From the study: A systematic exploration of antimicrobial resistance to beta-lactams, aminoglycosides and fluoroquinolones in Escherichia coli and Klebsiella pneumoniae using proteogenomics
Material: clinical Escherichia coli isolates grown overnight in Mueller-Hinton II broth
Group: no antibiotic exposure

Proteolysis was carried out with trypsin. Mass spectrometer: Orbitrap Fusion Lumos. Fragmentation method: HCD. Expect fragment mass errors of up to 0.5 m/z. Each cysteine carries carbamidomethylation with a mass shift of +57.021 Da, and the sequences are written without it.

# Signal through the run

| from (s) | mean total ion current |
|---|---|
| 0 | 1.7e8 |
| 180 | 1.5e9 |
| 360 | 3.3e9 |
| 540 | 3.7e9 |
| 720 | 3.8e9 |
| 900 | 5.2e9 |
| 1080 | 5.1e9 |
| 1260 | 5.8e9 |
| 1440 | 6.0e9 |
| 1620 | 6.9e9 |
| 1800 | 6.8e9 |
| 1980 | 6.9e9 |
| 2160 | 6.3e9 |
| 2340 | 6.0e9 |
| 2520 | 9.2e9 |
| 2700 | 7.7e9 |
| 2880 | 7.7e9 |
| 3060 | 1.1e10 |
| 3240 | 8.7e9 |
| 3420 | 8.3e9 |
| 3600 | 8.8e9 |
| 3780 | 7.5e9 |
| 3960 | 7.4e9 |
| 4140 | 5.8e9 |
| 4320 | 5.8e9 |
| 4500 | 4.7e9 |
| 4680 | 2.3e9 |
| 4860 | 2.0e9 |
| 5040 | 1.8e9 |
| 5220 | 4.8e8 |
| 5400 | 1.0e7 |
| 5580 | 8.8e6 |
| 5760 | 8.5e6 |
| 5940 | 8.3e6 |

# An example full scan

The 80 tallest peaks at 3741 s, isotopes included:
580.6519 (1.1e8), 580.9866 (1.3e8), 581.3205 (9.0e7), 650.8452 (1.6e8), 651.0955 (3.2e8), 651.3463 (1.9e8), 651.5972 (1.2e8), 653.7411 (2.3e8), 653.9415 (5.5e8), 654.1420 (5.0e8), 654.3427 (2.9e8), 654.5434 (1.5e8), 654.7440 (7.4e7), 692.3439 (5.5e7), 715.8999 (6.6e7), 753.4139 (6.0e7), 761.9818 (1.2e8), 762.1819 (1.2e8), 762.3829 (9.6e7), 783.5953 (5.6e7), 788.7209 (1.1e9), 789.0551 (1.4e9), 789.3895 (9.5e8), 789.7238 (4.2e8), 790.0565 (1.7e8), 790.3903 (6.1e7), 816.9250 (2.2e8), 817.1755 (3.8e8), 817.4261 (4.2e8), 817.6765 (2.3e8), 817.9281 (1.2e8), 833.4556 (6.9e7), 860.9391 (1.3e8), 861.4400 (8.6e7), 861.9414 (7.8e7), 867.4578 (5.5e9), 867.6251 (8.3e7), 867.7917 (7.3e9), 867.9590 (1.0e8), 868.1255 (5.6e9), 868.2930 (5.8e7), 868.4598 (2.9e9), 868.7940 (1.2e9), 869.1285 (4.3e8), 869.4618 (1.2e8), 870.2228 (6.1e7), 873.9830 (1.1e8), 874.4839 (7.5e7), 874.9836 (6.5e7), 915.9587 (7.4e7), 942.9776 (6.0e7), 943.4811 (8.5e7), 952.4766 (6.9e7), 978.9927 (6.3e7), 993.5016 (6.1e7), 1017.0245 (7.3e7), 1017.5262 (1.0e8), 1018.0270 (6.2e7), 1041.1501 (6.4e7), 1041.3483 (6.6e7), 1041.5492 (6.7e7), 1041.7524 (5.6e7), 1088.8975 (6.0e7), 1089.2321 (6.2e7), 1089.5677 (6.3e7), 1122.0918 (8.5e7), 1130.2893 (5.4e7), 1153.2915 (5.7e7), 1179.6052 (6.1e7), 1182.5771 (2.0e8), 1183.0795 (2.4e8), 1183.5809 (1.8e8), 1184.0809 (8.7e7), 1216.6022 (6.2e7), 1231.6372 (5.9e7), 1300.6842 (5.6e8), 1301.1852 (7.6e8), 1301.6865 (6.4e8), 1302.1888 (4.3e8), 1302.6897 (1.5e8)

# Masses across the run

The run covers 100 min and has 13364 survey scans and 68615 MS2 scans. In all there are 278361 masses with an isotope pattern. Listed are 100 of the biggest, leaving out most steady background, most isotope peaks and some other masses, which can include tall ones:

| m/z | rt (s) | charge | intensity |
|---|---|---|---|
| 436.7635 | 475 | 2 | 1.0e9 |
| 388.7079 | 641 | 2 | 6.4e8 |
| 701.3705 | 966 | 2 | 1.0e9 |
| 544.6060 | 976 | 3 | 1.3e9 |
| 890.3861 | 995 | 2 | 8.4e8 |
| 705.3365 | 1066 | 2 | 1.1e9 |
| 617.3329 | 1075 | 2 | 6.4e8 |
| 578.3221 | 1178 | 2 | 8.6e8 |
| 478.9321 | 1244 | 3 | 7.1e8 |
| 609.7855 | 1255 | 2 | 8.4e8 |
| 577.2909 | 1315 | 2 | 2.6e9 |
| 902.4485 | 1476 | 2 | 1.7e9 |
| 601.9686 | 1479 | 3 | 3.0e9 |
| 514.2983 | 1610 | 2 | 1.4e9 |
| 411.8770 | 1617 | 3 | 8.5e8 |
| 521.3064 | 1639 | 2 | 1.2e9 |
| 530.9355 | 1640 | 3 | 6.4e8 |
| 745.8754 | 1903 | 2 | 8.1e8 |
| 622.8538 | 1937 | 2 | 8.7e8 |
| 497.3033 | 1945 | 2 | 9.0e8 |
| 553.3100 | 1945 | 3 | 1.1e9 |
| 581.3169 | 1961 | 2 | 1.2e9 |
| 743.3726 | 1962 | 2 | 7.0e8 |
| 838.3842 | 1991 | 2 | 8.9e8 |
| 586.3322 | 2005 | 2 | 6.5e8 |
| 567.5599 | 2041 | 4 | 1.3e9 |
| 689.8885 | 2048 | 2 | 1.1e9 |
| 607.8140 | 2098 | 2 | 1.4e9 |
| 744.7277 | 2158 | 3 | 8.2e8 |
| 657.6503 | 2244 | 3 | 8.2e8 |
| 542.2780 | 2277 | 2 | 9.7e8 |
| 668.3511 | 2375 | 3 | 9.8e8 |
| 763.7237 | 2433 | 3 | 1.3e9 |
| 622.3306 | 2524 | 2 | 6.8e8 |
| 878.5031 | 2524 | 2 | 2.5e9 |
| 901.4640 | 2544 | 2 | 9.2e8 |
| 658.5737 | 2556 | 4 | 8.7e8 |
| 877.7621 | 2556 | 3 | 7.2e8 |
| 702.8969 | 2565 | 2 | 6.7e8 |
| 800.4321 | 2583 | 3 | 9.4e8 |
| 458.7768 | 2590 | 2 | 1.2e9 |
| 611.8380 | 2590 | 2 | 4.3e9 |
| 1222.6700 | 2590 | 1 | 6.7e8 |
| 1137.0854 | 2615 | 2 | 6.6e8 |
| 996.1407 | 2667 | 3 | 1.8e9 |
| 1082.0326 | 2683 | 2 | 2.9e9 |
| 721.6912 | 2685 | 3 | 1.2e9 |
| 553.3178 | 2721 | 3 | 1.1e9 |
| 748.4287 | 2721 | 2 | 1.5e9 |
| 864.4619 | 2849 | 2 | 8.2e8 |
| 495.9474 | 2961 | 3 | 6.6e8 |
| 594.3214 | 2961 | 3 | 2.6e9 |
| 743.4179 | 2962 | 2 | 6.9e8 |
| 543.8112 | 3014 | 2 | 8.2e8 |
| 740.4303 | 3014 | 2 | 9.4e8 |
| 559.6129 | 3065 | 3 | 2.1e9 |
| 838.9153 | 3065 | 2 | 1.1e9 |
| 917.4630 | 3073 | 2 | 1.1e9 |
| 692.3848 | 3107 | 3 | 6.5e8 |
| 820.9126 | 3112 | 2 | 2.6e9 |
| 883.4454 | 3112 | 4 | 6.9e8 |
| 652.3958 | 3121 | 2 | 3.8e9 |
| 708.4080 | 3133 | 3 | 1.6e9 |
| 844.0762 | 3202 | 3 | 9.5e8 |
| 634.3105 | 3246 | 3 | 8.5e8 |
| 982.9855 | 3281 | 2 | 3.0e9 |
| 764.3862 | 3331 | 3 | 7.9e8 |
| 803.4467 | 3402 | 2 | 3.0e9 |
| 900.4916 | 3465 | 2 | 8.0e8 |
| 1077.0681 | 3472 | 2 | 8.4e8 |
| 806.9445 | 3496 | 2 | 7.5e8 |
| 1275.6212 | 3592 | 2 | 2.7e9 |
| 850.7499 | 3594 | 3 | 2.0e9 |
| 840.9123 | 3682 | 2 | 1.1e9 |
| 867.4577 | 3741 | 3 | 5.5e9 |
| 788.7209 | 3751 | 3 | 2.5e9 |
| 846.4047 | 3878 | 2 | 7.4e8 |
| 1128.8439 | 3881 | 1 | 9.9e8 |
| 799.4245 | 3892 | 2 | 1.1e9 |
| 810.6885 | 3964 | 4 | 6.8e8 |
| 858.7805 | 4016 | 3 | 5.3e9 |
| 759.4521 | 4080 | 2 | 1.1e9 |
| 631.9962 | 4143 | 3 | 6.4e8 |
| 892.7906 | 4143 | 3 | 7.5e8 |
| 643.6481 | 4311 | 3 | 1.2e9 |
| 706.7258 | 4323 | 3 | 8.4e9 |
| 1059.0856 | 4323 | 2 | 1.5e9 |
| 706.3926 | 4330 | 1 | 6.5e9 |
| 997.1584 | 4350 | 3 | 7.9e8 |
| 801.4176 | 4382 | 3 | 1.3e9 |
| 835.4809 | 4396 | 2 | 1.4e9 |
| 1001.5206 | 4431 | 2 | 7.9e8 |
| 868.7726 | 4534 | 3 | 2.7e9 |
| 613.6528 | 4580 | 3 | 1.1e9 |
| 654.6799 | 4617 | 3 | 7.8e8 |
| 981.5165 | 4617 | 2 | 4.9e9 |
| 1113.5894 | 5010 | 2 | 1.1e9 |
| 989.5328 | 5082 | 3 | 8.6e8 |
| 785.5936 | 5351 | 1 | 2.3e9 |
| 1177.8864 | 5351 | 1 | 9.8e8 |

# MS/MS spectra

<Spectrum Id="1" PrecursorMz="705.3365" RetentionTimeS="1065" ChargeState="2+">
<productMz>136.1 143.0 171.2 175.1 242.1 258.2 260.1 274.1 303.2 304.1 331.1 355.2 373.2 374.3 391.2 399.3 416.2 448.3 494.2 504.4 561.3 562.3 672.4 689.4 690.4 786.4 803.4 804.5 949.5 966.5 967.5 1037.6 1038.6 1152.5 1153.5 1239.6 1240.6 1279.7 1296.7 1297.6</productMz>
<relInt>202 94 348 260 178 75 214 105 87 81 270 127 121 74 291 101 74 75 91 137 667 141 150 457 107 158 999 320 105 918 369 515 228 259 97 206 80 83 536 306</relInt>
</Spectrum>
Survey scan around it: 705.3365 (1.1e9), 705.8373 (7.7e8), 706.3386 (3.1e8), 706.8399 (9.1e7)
Proposed sequence: IGSDAYNQGLSER
Confidence: 0.99
Ion assignments: 803.4: y7; 966.5: y8; 561.3: y5; 1296.7: y12; 1037.6: y9; 689.4: y6; 967.5: y8 iso1; 171.2: b2; 804.5: y7 iso1; 1297.6: y12 iso1; 391.2: y3; 175.1: y1; 1152.5: y10; 1038.6: y9 iso1; 1239.6: y11; 136.1: imm(Y); 786.4: y7-NH3; 672.4: y6-NH3; 562.3: y5 iso1; 504.4: y4; 355.2: b4-H2O; 373.2: b4; 690.4: y6 iso1; 949.5: y8-NH3; 1153.5: y10 iso1; 143.0: a2; 1240.6: y11 iso1; 258.2: b3; 416.2: a5

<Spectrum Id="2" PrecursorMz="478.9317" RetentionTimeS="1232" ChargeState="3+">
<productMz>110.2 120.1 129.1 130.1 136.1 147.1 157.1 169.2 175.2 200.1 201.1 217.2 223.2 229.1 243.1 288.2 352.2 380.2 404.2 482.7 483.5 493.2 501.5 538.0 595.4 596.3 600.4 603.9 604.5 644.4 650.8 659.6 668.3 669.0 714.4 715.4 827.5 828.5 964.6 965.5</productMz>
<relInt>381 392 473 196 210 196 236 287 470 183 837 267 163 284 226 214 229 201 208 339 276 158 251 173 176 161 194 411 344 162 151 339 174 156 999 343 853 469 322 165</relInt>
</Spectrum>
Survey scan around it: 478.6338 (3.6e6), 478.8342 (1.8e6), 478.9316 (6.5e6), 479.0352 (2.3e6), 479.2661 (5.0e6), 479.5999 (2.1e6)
Proposed sequence: VEGGQHLNVNVLR
Confidence: 0.99
Ion assignments: 714.4: y6; 827.5: y7; 201.1: a2; 175.2: y1; 828.5: y7 iso1; 603.9: y11^2+; 110.2: imm(H); 715.4: y6 iso1; 482.7: y8^2+; 964.6: y8; 229.1: b2; 501.5: y4; 157.1: y1-H2O; 352.2: b7-H2O^2+; 288.2: y2; 600.4: y5; 668.3: y12^2+; 965.5: y8 iso1

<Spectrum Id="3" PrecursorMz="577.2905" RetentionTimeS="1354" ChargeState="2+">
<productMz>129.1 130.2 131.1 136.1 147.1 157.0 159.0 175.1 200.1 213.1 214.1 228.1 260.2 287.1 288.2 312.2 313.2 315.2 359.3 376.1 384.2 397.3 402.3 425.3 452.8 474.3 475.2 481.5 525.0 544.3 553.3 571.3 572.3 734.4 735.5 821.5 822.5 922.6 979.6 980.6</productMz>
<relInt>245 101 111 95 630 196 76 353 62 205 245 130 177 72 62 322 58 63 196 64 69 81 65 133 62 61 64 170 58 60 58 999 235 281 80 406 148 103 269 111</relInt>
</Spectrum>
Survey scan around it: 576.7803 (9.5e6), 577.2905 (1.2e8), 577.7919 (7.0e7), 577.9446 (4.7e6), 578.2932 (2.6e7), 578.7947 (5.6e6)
Proposed sequence: SSGTSYPDVLK
Confidence: 0.99
Ion assignments: 571.3: y5; 147.1: y1 or a2; 821.5: y7; 175.1: b2; 734.4: y6; 979.6: y9; 129.1: y1-H2O; 214.1: b3-H2O; 572.3: y5 iso1; 359.3: y3; 157.0: b2-H2O; 260.2: y2; 481.5: y9-H2O^2+; 822.5: y7 iso1; 980.6: y9 iso1; 922.6: y8; 136.1: imm(Y); 735.5: y6 iso1; 315.2: b4-H2O; 452.8: y8-H2O^2+; 474.3: y4; 553.3: y5-H2O

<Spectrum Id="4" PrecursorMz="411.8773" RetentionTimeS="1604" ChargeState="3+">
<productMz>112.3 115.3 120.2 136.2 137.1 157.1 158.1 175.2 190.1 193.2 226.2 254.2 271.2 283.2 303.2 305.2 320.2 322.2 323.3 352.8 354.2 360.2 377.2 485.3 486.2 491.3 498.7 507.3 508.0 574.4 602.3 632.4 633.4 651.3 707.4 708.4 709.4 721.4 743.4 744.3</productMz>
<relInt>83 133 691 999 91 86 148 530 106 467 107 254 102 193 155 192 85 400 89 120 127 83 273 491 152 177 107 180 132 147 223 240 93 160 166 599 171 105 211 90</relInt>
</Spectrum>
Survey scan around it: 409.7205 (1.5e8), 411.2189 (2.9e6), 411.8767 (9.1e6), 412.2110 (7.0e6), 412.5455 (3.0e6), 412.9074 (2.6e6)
Proposed sequence: GYRPQFYFR
Confidence: 0.99
Ion assignments: 136.2: imm(Y); 120.2: imm(F); 175.2: y1; 485.3: y3; 193.2: a2; 322.2: y2; 377.2: b3; 632.4: y4; 602.3: b5; 743.4: y5-NH3; 305.2: y2-NH3; 507.3: y7^2+; 486.2: y3 iso1; 158.1: y1-NH3; 633.4: y4 iso1; 744.3: y5-NH3 iso1; 157.1: y1-H2O; 360.2: b3-NH3

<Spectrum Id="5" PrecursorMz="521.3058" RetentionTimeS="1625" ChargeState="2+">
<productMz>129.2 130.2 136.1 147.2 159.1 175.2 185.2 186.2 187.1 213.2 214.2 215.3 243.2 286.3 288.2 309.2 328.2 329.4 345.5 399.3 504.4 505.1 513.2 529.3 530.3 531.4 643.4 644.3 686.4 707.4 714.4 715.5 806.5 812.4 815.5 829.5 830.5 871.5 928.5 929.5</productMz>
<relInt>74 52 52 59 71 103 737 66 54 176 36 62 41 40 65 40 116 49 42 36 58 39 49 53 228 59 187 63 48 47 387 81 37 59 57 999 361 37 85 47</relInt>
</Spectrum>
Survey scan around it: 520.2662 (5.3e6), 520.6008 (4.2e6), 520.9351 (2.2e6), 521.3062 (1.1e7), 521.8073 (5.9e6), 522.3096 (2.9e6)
Proposed sequence: LVDAINQLR
Confidence: 0.99
Ion assignments: 829.5: y7; 185.2: a2; 714.4: y6; 830.5: y7 iso1; 530.3: y4; 643.4: y5; 213.2: b2; 328.2: b3; 175.2: y1; 928.5: y8; 715.5: y6 iso1; 288.2: y2; 644.3: y5 iso1; 812.4: y7-NH3; 531.4: y4 iso1; 929.5: y8 iso1

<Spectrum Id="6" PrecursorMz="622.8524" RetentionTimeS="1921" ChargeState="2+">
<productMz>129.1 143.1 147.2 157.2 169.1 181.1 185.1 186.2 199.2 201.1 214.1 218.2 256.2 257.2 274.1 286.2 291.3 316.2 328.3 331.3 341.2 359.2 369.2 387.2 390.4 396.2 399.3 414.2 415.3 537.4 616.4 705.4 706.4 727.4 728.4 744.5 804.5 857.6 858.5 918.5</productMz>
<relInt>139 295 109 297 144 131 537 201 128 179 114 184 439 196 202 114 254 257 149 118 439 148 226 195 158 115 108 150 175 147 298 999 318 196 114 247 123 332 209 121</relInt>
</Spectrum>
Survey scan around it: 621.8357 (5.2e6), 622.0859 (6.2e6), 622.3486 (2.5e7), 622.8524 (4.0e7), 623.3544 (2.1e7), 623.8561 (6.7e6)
Proposed sequence: IAAANVPAFVSGK
Confidence: 0.99
Ion assignments: 705.4: y7; 185.1: b2; 256.2: b3; 706.4: y7 iso1; 157.2: a2; 291.3: y3; 390.4: y4; 537.4: y5; 129.1: y1-H2O; 804.5: y8; 918.5: y9; 147.2: y1

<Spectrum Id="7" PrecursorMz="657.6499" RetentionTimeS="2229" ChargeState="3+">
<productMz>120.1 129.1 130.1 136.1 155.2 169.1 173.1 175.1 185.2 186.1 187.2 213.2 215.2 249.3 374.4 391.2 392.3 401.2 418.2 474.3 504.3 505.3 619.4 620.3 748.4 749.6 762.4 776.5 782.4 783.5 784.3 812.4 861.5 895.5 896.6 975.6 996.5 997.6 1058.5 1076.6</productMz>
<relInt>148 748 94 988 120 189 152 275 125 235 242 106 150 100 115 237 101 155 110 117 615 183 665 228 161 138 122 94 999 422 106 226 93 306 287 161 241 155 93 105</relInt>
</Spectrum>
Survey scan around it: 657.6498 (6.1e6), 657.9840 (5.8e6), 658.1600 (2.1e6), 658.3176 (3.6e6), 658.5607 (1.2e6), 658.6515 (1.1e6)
Proposed sequence: LKDGEDPGYTLYDLSER
Confidence: 0.99
Ion assignments: 782.4: y6; 136.1: imm(Y); 619.4: y5; 504.3: y4; 783.5: y6 iso1; 895.5: y7; 175.1: y1; 996.5: y8; 391.2: y3; 620.3: y5 iso1; 812.4: b8; 505.3: y4 iso1; 975.6: b9; 997.6: y8 iso1; 1076.6: b10; 1058.5: b10-H2O

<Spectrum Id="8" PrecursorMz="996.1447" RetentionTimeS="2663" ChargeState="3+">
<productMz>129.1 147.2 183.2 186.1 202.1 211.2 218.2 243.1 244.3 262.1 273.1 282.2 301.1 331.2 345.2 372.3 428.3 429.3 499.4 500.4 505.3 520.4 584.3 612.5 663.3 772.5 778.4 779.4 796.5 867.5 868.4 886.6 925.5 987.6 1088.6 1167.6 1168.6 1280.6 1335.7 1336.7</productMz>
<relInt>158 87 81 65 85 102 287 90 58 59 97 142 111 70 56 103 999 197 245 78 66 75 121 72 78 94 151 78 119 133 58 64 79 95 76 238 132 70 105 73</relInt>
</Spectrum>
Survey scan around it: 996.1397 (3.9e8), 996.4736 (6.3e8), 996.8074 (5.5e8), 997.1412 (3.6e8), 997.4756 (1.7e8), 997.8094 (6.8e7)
Proposed sequence: GANFDKYAGQDIVSNASCTTNCLAPLAK
Confidence: 0.99
Ion assignments: 428.3: y4; 218.2: y2; 499.4: y5; 1167.6: b11; 429.3: y4 iso1; 129.1: b2; 778.4: b7-H2O; 867.5: b8; 1168.6: b11 iso1; 584.3: b11^2+; 796.5: b7; 1335.7: y12; 987.6: y9; 772.5: y7; 243.1: b3; 147.2: y1; 500.4: y5 iso1; 1088.6: y10; 1336.7: y12 iso1; 612.5: y6; 331.2: y3; 1280.6: b12; 505.3: b5; 886.6: y8; 868.4: b8 iso1

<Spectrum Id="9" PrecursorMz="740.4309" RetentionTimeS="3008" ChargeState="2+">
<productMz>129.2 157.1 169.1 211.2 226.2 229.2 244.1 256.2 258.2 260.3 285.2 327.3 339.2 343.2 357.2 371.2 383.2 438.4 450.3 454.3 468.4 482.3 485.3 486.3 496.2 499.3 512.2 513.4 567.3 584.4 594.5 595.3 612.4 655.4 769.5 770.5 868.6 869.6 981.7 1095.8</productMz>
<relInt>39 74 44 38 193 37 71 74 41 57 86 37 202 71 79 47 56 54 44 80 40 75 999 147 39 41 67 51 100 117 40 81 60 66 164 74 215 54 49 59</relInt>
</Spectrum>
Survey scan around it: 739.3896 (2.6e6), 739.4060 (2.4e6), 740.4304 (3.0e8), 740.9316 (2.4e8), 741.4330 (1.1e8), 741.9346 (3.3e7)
Proposed sequence: VGVENLVNAVPQLK
Confidence: 0.99
Ion assignments: 485.3: y4; 868.6: y8; 769.5: y7; 486.3: y4 iso1; 584.4: y5; 567.3: y5-NH3; 595.3: b6-NH3; 357.2: a4; 482.3: b5-NH3; 157.1: b2; 256.2: b3; 770.5: y7 iso1; 655.4: y6; 612.4: b6; 1095.8: y10; 260.3: y2; 869.6: y8 iso1; 981.7: y9; 371.2: y3-NH3; 499.3: b5; 594.5: b6-H2O; 468.4: y4-NH3

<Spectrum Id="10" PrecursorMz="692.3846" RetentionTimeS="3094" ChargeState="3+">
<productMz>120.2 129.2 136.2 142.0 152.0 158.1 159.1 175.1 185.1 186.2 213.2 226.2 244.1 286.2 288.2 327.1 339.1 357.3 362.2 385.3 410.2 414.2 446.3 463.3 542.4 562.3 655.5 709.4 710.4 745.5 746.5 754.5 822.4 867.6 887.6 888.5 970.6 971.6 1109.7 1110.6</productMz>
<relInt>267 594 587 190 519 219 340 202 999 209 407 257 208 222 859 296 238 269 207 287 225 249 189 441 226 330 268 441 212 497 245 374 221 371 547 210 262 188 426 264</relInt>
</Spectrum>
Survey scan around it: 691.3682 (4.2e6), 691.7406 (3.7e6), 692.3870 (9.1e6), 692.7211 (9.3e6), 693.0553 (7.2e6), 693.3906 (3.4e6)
Proposed sequence: VLGDKIQLVGDDLFVTNTK
Confidence: 0.99
Ion assignments: 185.1: a2; 129.2: y1-H2O; 709.4: y6; 463.3: y4; 1109.7: y10; 213.2: b2; 754.5: b7; 867.6: b8; 562.3: y5; 385.3: b4; 357.3: a4; 120.2: imm(F); 1110.6: y10 iso1; 822.4: y7; 710.4: y6 iso1; 362.2: y3; 446.3: y4-NH3

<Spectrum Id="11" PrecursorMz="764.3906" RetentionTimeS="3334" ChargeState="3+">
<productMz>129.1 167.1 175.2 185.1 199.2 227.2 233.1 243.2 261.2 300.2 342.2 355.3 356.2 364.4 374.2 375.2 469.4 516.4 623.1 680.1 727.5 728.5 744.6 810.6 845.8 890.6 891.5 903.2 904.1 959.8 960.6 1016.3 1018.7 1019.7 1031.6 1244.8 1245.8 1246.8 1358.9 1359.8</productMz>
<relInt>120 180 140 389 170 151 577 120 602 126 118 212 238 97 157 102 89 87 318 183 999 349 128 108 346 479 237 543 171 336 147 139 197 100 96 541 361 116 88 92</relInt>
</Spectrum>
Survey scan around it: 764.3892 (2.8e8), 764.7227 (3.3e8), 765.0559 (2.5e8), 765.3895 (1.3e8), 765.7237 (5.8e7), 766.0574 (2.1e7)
Proposed sequence: EMLLDAMENPEKYPQLTIR
Confidence: 0.90
Ion assignments: 727.5: y6; 261.2: b2; 233.1: a2; 903.2: y15^2+; 1244.8: y10; 890.6: y7; 1245.8: y10 iso1; 728.5: y6 iso1; 845.8: y14^2+; 959.8: y16^2+; 623.1: y10^2+; 356.2: b3-H2O; 891.5: y7 iso1; 1018.7: y8; 680.1: y11^2+; 374.2: b3; 175.2: y1; 1016.3: y17^2+; 744.6: y12^2+; 1019.7: y8 iso1; 364.4: y6^2+; 1359.8: y11 iso1; 469.4: b4-H2O; 1358.9: y11

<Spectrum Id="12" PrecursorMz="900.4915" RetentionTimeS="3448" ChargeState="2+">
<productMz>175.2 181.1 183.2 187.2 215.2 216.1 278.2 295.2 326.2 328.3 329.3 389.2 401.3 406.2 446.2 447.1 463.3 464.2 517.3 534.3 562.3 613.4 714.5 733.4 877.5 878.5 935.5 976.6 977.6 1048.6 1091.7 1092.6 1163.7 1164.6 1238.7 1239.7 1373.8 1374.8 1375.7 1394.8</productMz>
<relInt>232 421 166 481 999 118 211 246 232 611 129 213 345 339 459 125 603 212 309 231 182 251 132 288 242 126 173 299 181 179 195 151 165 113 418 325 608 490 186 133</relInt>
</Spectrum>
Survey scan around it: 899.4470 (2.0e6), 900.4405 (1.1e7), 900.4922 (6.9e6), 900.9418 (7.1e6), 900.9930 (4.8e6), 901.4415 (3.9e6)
Proposed sequence: TILVPIDISDSELTQR
Confidence: 0.99
Ion assignments: 215.2: b2; 328.3: b3; 1373.8: y12; 1374.8: y12 iso1; 187.2: a2; 517.3: y4; 733.4: y6; 175.2: y1; 1048.6: y9; 935.5: y8; 1163.7: y10; 1164.6: y10 iso1

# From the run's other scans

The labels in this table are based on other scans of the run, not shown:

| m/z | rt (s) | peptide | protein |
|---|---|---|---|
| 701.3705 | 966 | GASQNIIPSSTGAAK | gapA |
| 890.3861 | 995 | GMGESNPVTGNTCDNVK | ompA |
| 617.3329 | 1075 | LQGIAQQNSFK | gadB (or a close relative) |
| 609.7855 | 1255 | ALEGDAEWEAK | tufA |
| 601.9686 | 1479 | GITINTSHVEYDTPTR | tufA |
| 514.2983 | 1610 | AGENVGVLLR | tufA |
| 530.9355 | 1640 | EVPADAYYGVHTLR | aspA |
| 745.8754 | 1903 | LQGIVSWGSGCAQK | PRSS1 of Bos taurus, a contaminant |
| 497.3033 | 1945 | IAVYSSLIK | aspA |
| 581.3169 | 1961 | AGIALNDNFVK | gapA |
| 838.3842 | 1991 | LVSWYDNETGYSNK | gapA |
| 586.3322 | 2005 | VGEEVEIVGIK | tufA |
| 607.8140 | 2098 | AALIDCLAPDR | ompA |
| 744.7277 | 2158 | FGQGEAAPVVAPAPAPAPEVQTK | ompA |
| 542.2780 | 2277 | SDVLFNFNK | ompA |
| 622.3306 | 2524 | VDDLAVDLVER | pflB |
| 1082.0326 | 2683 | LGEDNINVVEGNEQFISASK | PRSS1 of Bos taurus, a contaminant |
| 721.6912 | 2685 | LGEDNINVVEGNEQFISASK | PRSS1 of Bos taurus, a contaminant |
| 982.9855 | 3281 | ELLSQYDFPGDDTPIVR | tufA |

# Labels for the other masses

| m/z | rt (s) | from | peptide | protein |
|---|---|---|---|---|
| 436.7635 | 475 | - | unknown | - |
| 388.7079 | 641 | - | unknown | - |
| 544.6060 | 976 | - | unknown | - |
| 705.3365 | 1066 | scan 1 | IGSDAYNQGLSER | ompA |
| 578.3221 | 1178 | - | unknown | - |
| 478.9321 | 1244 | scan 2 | VEGGQHLNVNVLR | grcA |
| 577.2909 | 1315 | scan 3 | SSGTSYPDVLK | PRSS1 of Bos taurus, a contaminant |
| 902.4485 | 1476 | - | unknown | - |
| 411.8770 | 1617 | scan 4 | GYRPQFYFR | tufA |
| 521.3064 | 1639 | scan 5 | LVDAINQLR | aspA |
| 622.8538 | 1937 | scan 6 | IAAANVPAFVSGK | hupA |
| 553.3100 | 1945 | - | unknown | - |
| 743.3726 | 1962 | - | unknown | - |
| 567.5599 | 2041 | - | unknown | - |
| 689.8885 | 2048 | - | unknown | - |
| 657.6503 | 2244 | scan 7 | LKDGEDPGYTLYDLSER | gadB (or a close relative) |
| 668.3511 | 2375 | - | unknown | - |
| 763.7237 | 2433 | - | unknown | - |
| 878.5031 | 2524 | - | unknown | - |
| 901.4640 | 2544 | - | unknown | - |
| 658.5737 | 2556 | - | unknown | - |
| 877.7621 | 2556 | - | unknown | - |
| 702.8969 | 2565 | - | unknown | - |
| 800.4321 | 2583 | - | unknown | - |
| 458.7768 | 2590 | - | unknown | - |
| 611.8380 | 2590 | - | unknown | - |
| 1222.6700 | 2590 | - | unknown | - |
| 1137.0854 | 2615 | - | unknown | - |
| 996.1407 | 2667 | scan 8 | GANFDKYAGQDIVSNASCTTNCLAPLAK | gapA |
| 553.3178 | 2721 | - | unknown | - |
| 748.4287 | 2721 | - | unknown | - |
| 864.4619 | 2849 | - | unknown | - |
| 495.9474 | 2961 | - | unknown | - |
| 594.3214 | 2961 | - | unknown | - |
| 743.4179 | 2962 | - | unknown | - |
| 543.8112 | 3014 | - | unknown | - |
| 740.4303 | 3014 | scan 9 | VGVENLVNAVPQLK | ansB |
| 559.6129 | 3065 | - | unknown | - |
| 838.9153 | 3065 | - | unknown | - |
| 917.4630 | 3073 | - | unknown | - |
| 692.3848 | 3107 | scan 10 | VLGDKIQLVGDDLFVTNTK | eno |
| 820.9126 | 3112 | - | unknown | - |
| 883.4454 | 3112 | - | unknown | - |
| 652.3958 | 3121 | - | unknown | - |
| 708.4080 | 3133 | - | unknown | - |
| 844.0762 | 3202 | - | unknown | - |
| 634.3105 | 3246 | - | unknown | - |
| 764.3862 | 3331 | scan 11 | EMLLDAMENPEKYPQLTIR | pflB |
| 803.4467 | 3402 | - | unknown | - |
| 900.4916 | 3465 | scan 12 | TILVPIDISDSELTQR | uspF |
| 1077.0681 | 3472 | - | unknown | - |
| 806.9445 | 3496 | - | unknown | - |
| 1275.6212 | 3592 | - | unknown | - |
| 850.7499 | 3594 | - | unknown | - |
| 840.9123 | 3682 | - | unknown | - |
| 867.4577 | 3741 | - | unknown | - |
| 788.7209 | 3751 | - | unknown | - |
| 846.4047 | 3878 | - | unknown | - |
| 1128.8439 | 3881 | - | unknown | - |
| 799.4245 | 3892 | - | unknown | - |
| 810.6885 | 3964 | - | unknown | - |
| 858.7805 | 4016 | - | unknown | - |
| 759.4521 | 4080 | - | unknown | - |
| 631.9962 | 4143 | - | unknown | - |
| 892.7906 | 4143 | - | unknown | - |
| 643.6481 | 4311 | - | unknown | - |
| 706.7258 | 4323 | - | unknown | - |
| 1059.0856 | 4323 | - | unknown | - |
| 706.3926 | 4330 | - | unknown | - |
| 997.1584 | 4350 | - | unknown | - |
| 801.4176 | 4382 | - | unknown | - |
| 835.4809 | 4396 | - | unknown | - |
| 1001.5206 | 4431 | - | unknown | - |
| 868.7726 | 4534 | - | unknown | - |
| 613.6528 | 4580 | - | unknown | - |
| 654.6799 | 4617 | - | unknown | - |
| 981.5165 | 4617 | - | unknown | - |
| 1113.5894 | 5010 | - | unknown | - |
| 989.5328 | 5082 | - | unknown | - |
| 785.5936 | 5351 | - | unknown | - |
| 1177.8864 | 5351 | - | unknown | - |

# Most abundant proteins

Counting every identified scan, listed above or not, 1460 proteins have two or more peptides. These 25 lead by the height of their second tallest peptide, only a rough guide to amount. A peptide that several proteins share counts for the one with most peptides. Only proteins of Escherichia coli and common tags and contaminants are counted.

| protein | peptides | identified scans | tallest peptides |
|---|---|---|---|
| Elongation factor Tu (tufA, P0A6N3) | 46 | 397 | 3.1e9 3.0e9 3.0e9 |
| Serine protease 1 (PRSS1, P00760, Bos taurus), a common contaminant | 16 | 122 | 3.2e9 2.6e9 1.2e9 |
| Outer membrane protein A (ompA, P0A911) | 26 | 94 | 2.2e9 1.4e9 1.2e9 |
| Glyceraldehyde-3-phosphate dehydrogenase A (gapA, P0A9B4) | 46 | 238 | 1.8e9 1.2e9 1.1e9 |
| Aspartate ammonia-lyase (aspA, Q8XDS0) | 40 | 239 | 1.2e9 9.0e8 7.4e8 |
| DNA protection during starvation protein (dps, P0ABT3) | 26 | 118 | 1.5e9 8.7e8 8.1e8 |
| Autonomous glycyl radical cofactor (grcA, P68067) | 18 | 53 | 1.1e9 7.1e8 6.1e8 |
| Formate acetyltransferase 1 (pflB, P09373) | 79 | 324 | 7.9e8 6.8e8 6.3e8 |
| Glutamate decarboxylase beta (gadB, P69911) | 44 | 216 | 8.2e8 6.4e8 6.0e8 |
| Enolase (eno, P0A6Q1) | 42 | 226 | 6.5e8 5.9e8 5.3e8 |
| Chaperonin GroEL (groEL, P0A6F7) | 60 | 327 | 9.2e8 5.8e8 5.5e8 |
| Large ribosomal subunit protein uL10 (rplJ, P0A7J5) | 18 | 45 | 5.3e8 5.2e8 2.8e8 |
| DNA-binding protein HU-alpha (hupA, P0ACF2) | 13 | 35 | 8.7e8 5.0e8 2.6e8 |
| Phosphoglycerate kinase (pgk, Q8XD03) | 37 | 164 | 5.4e8 4.7e8 3.6e8 |
| Elongation factor G (fusA, P0A6N0) | 49 | 218 | 1.1e9 4.6e8 3.3e8 |
| Large ribosomal subunit protein uL1 (rplA, P0A7L2) | 20 | 74 | 4.5e8 4.5e8 2.9e8 |
| NAD(P)H dehydrogenase (quinone) (wrbA, P0A8G6) | 16 | 67 | 7.3e8 4.1e8 3.6e8 |
| Alkyl hydroperoxide reductase C (ahpC, P0AE10) | 21 | 69 | 4.3e8 3.9e8 3.9e8 |
| Bifunctional aldehyde-alcohol dehydrogenase AdhE (adhE, P0A9Q8) | 72 | 227 | 3.8e8 3.7e8 2.5e8 |
| Large ribosomal subunit protein uL6 (rplF, P0AG57) | 16 | 36 | 4.3e8 3.4e8 1.6e8 |
| Acid stress chaperone HdeB (hdeB, P0AET2) | 9 | 32 | 3.4e8 3.3e8 2.4e8 |
| DNA-binding protein H-NS (hns, P0ACG0) | 14 | 42 | 4.3e8 3.2e8 1.6e8 |
| Small ribosomal subunit protein bS1 (rpsA, P0AG69) | 44 | 156 | 4.7e8 3.1e8 2.9e8 |
| Large ribosomal subunit protein bL9 (rplI, P0A7R3) | 17 | 74 | 6.4e8 3.1e8 2.0e8 |
| Large ribosomal subunit protein uL5 (rplE, P62401) | 19 | 67 | 5.4e8 3.1e8 2.0e8 |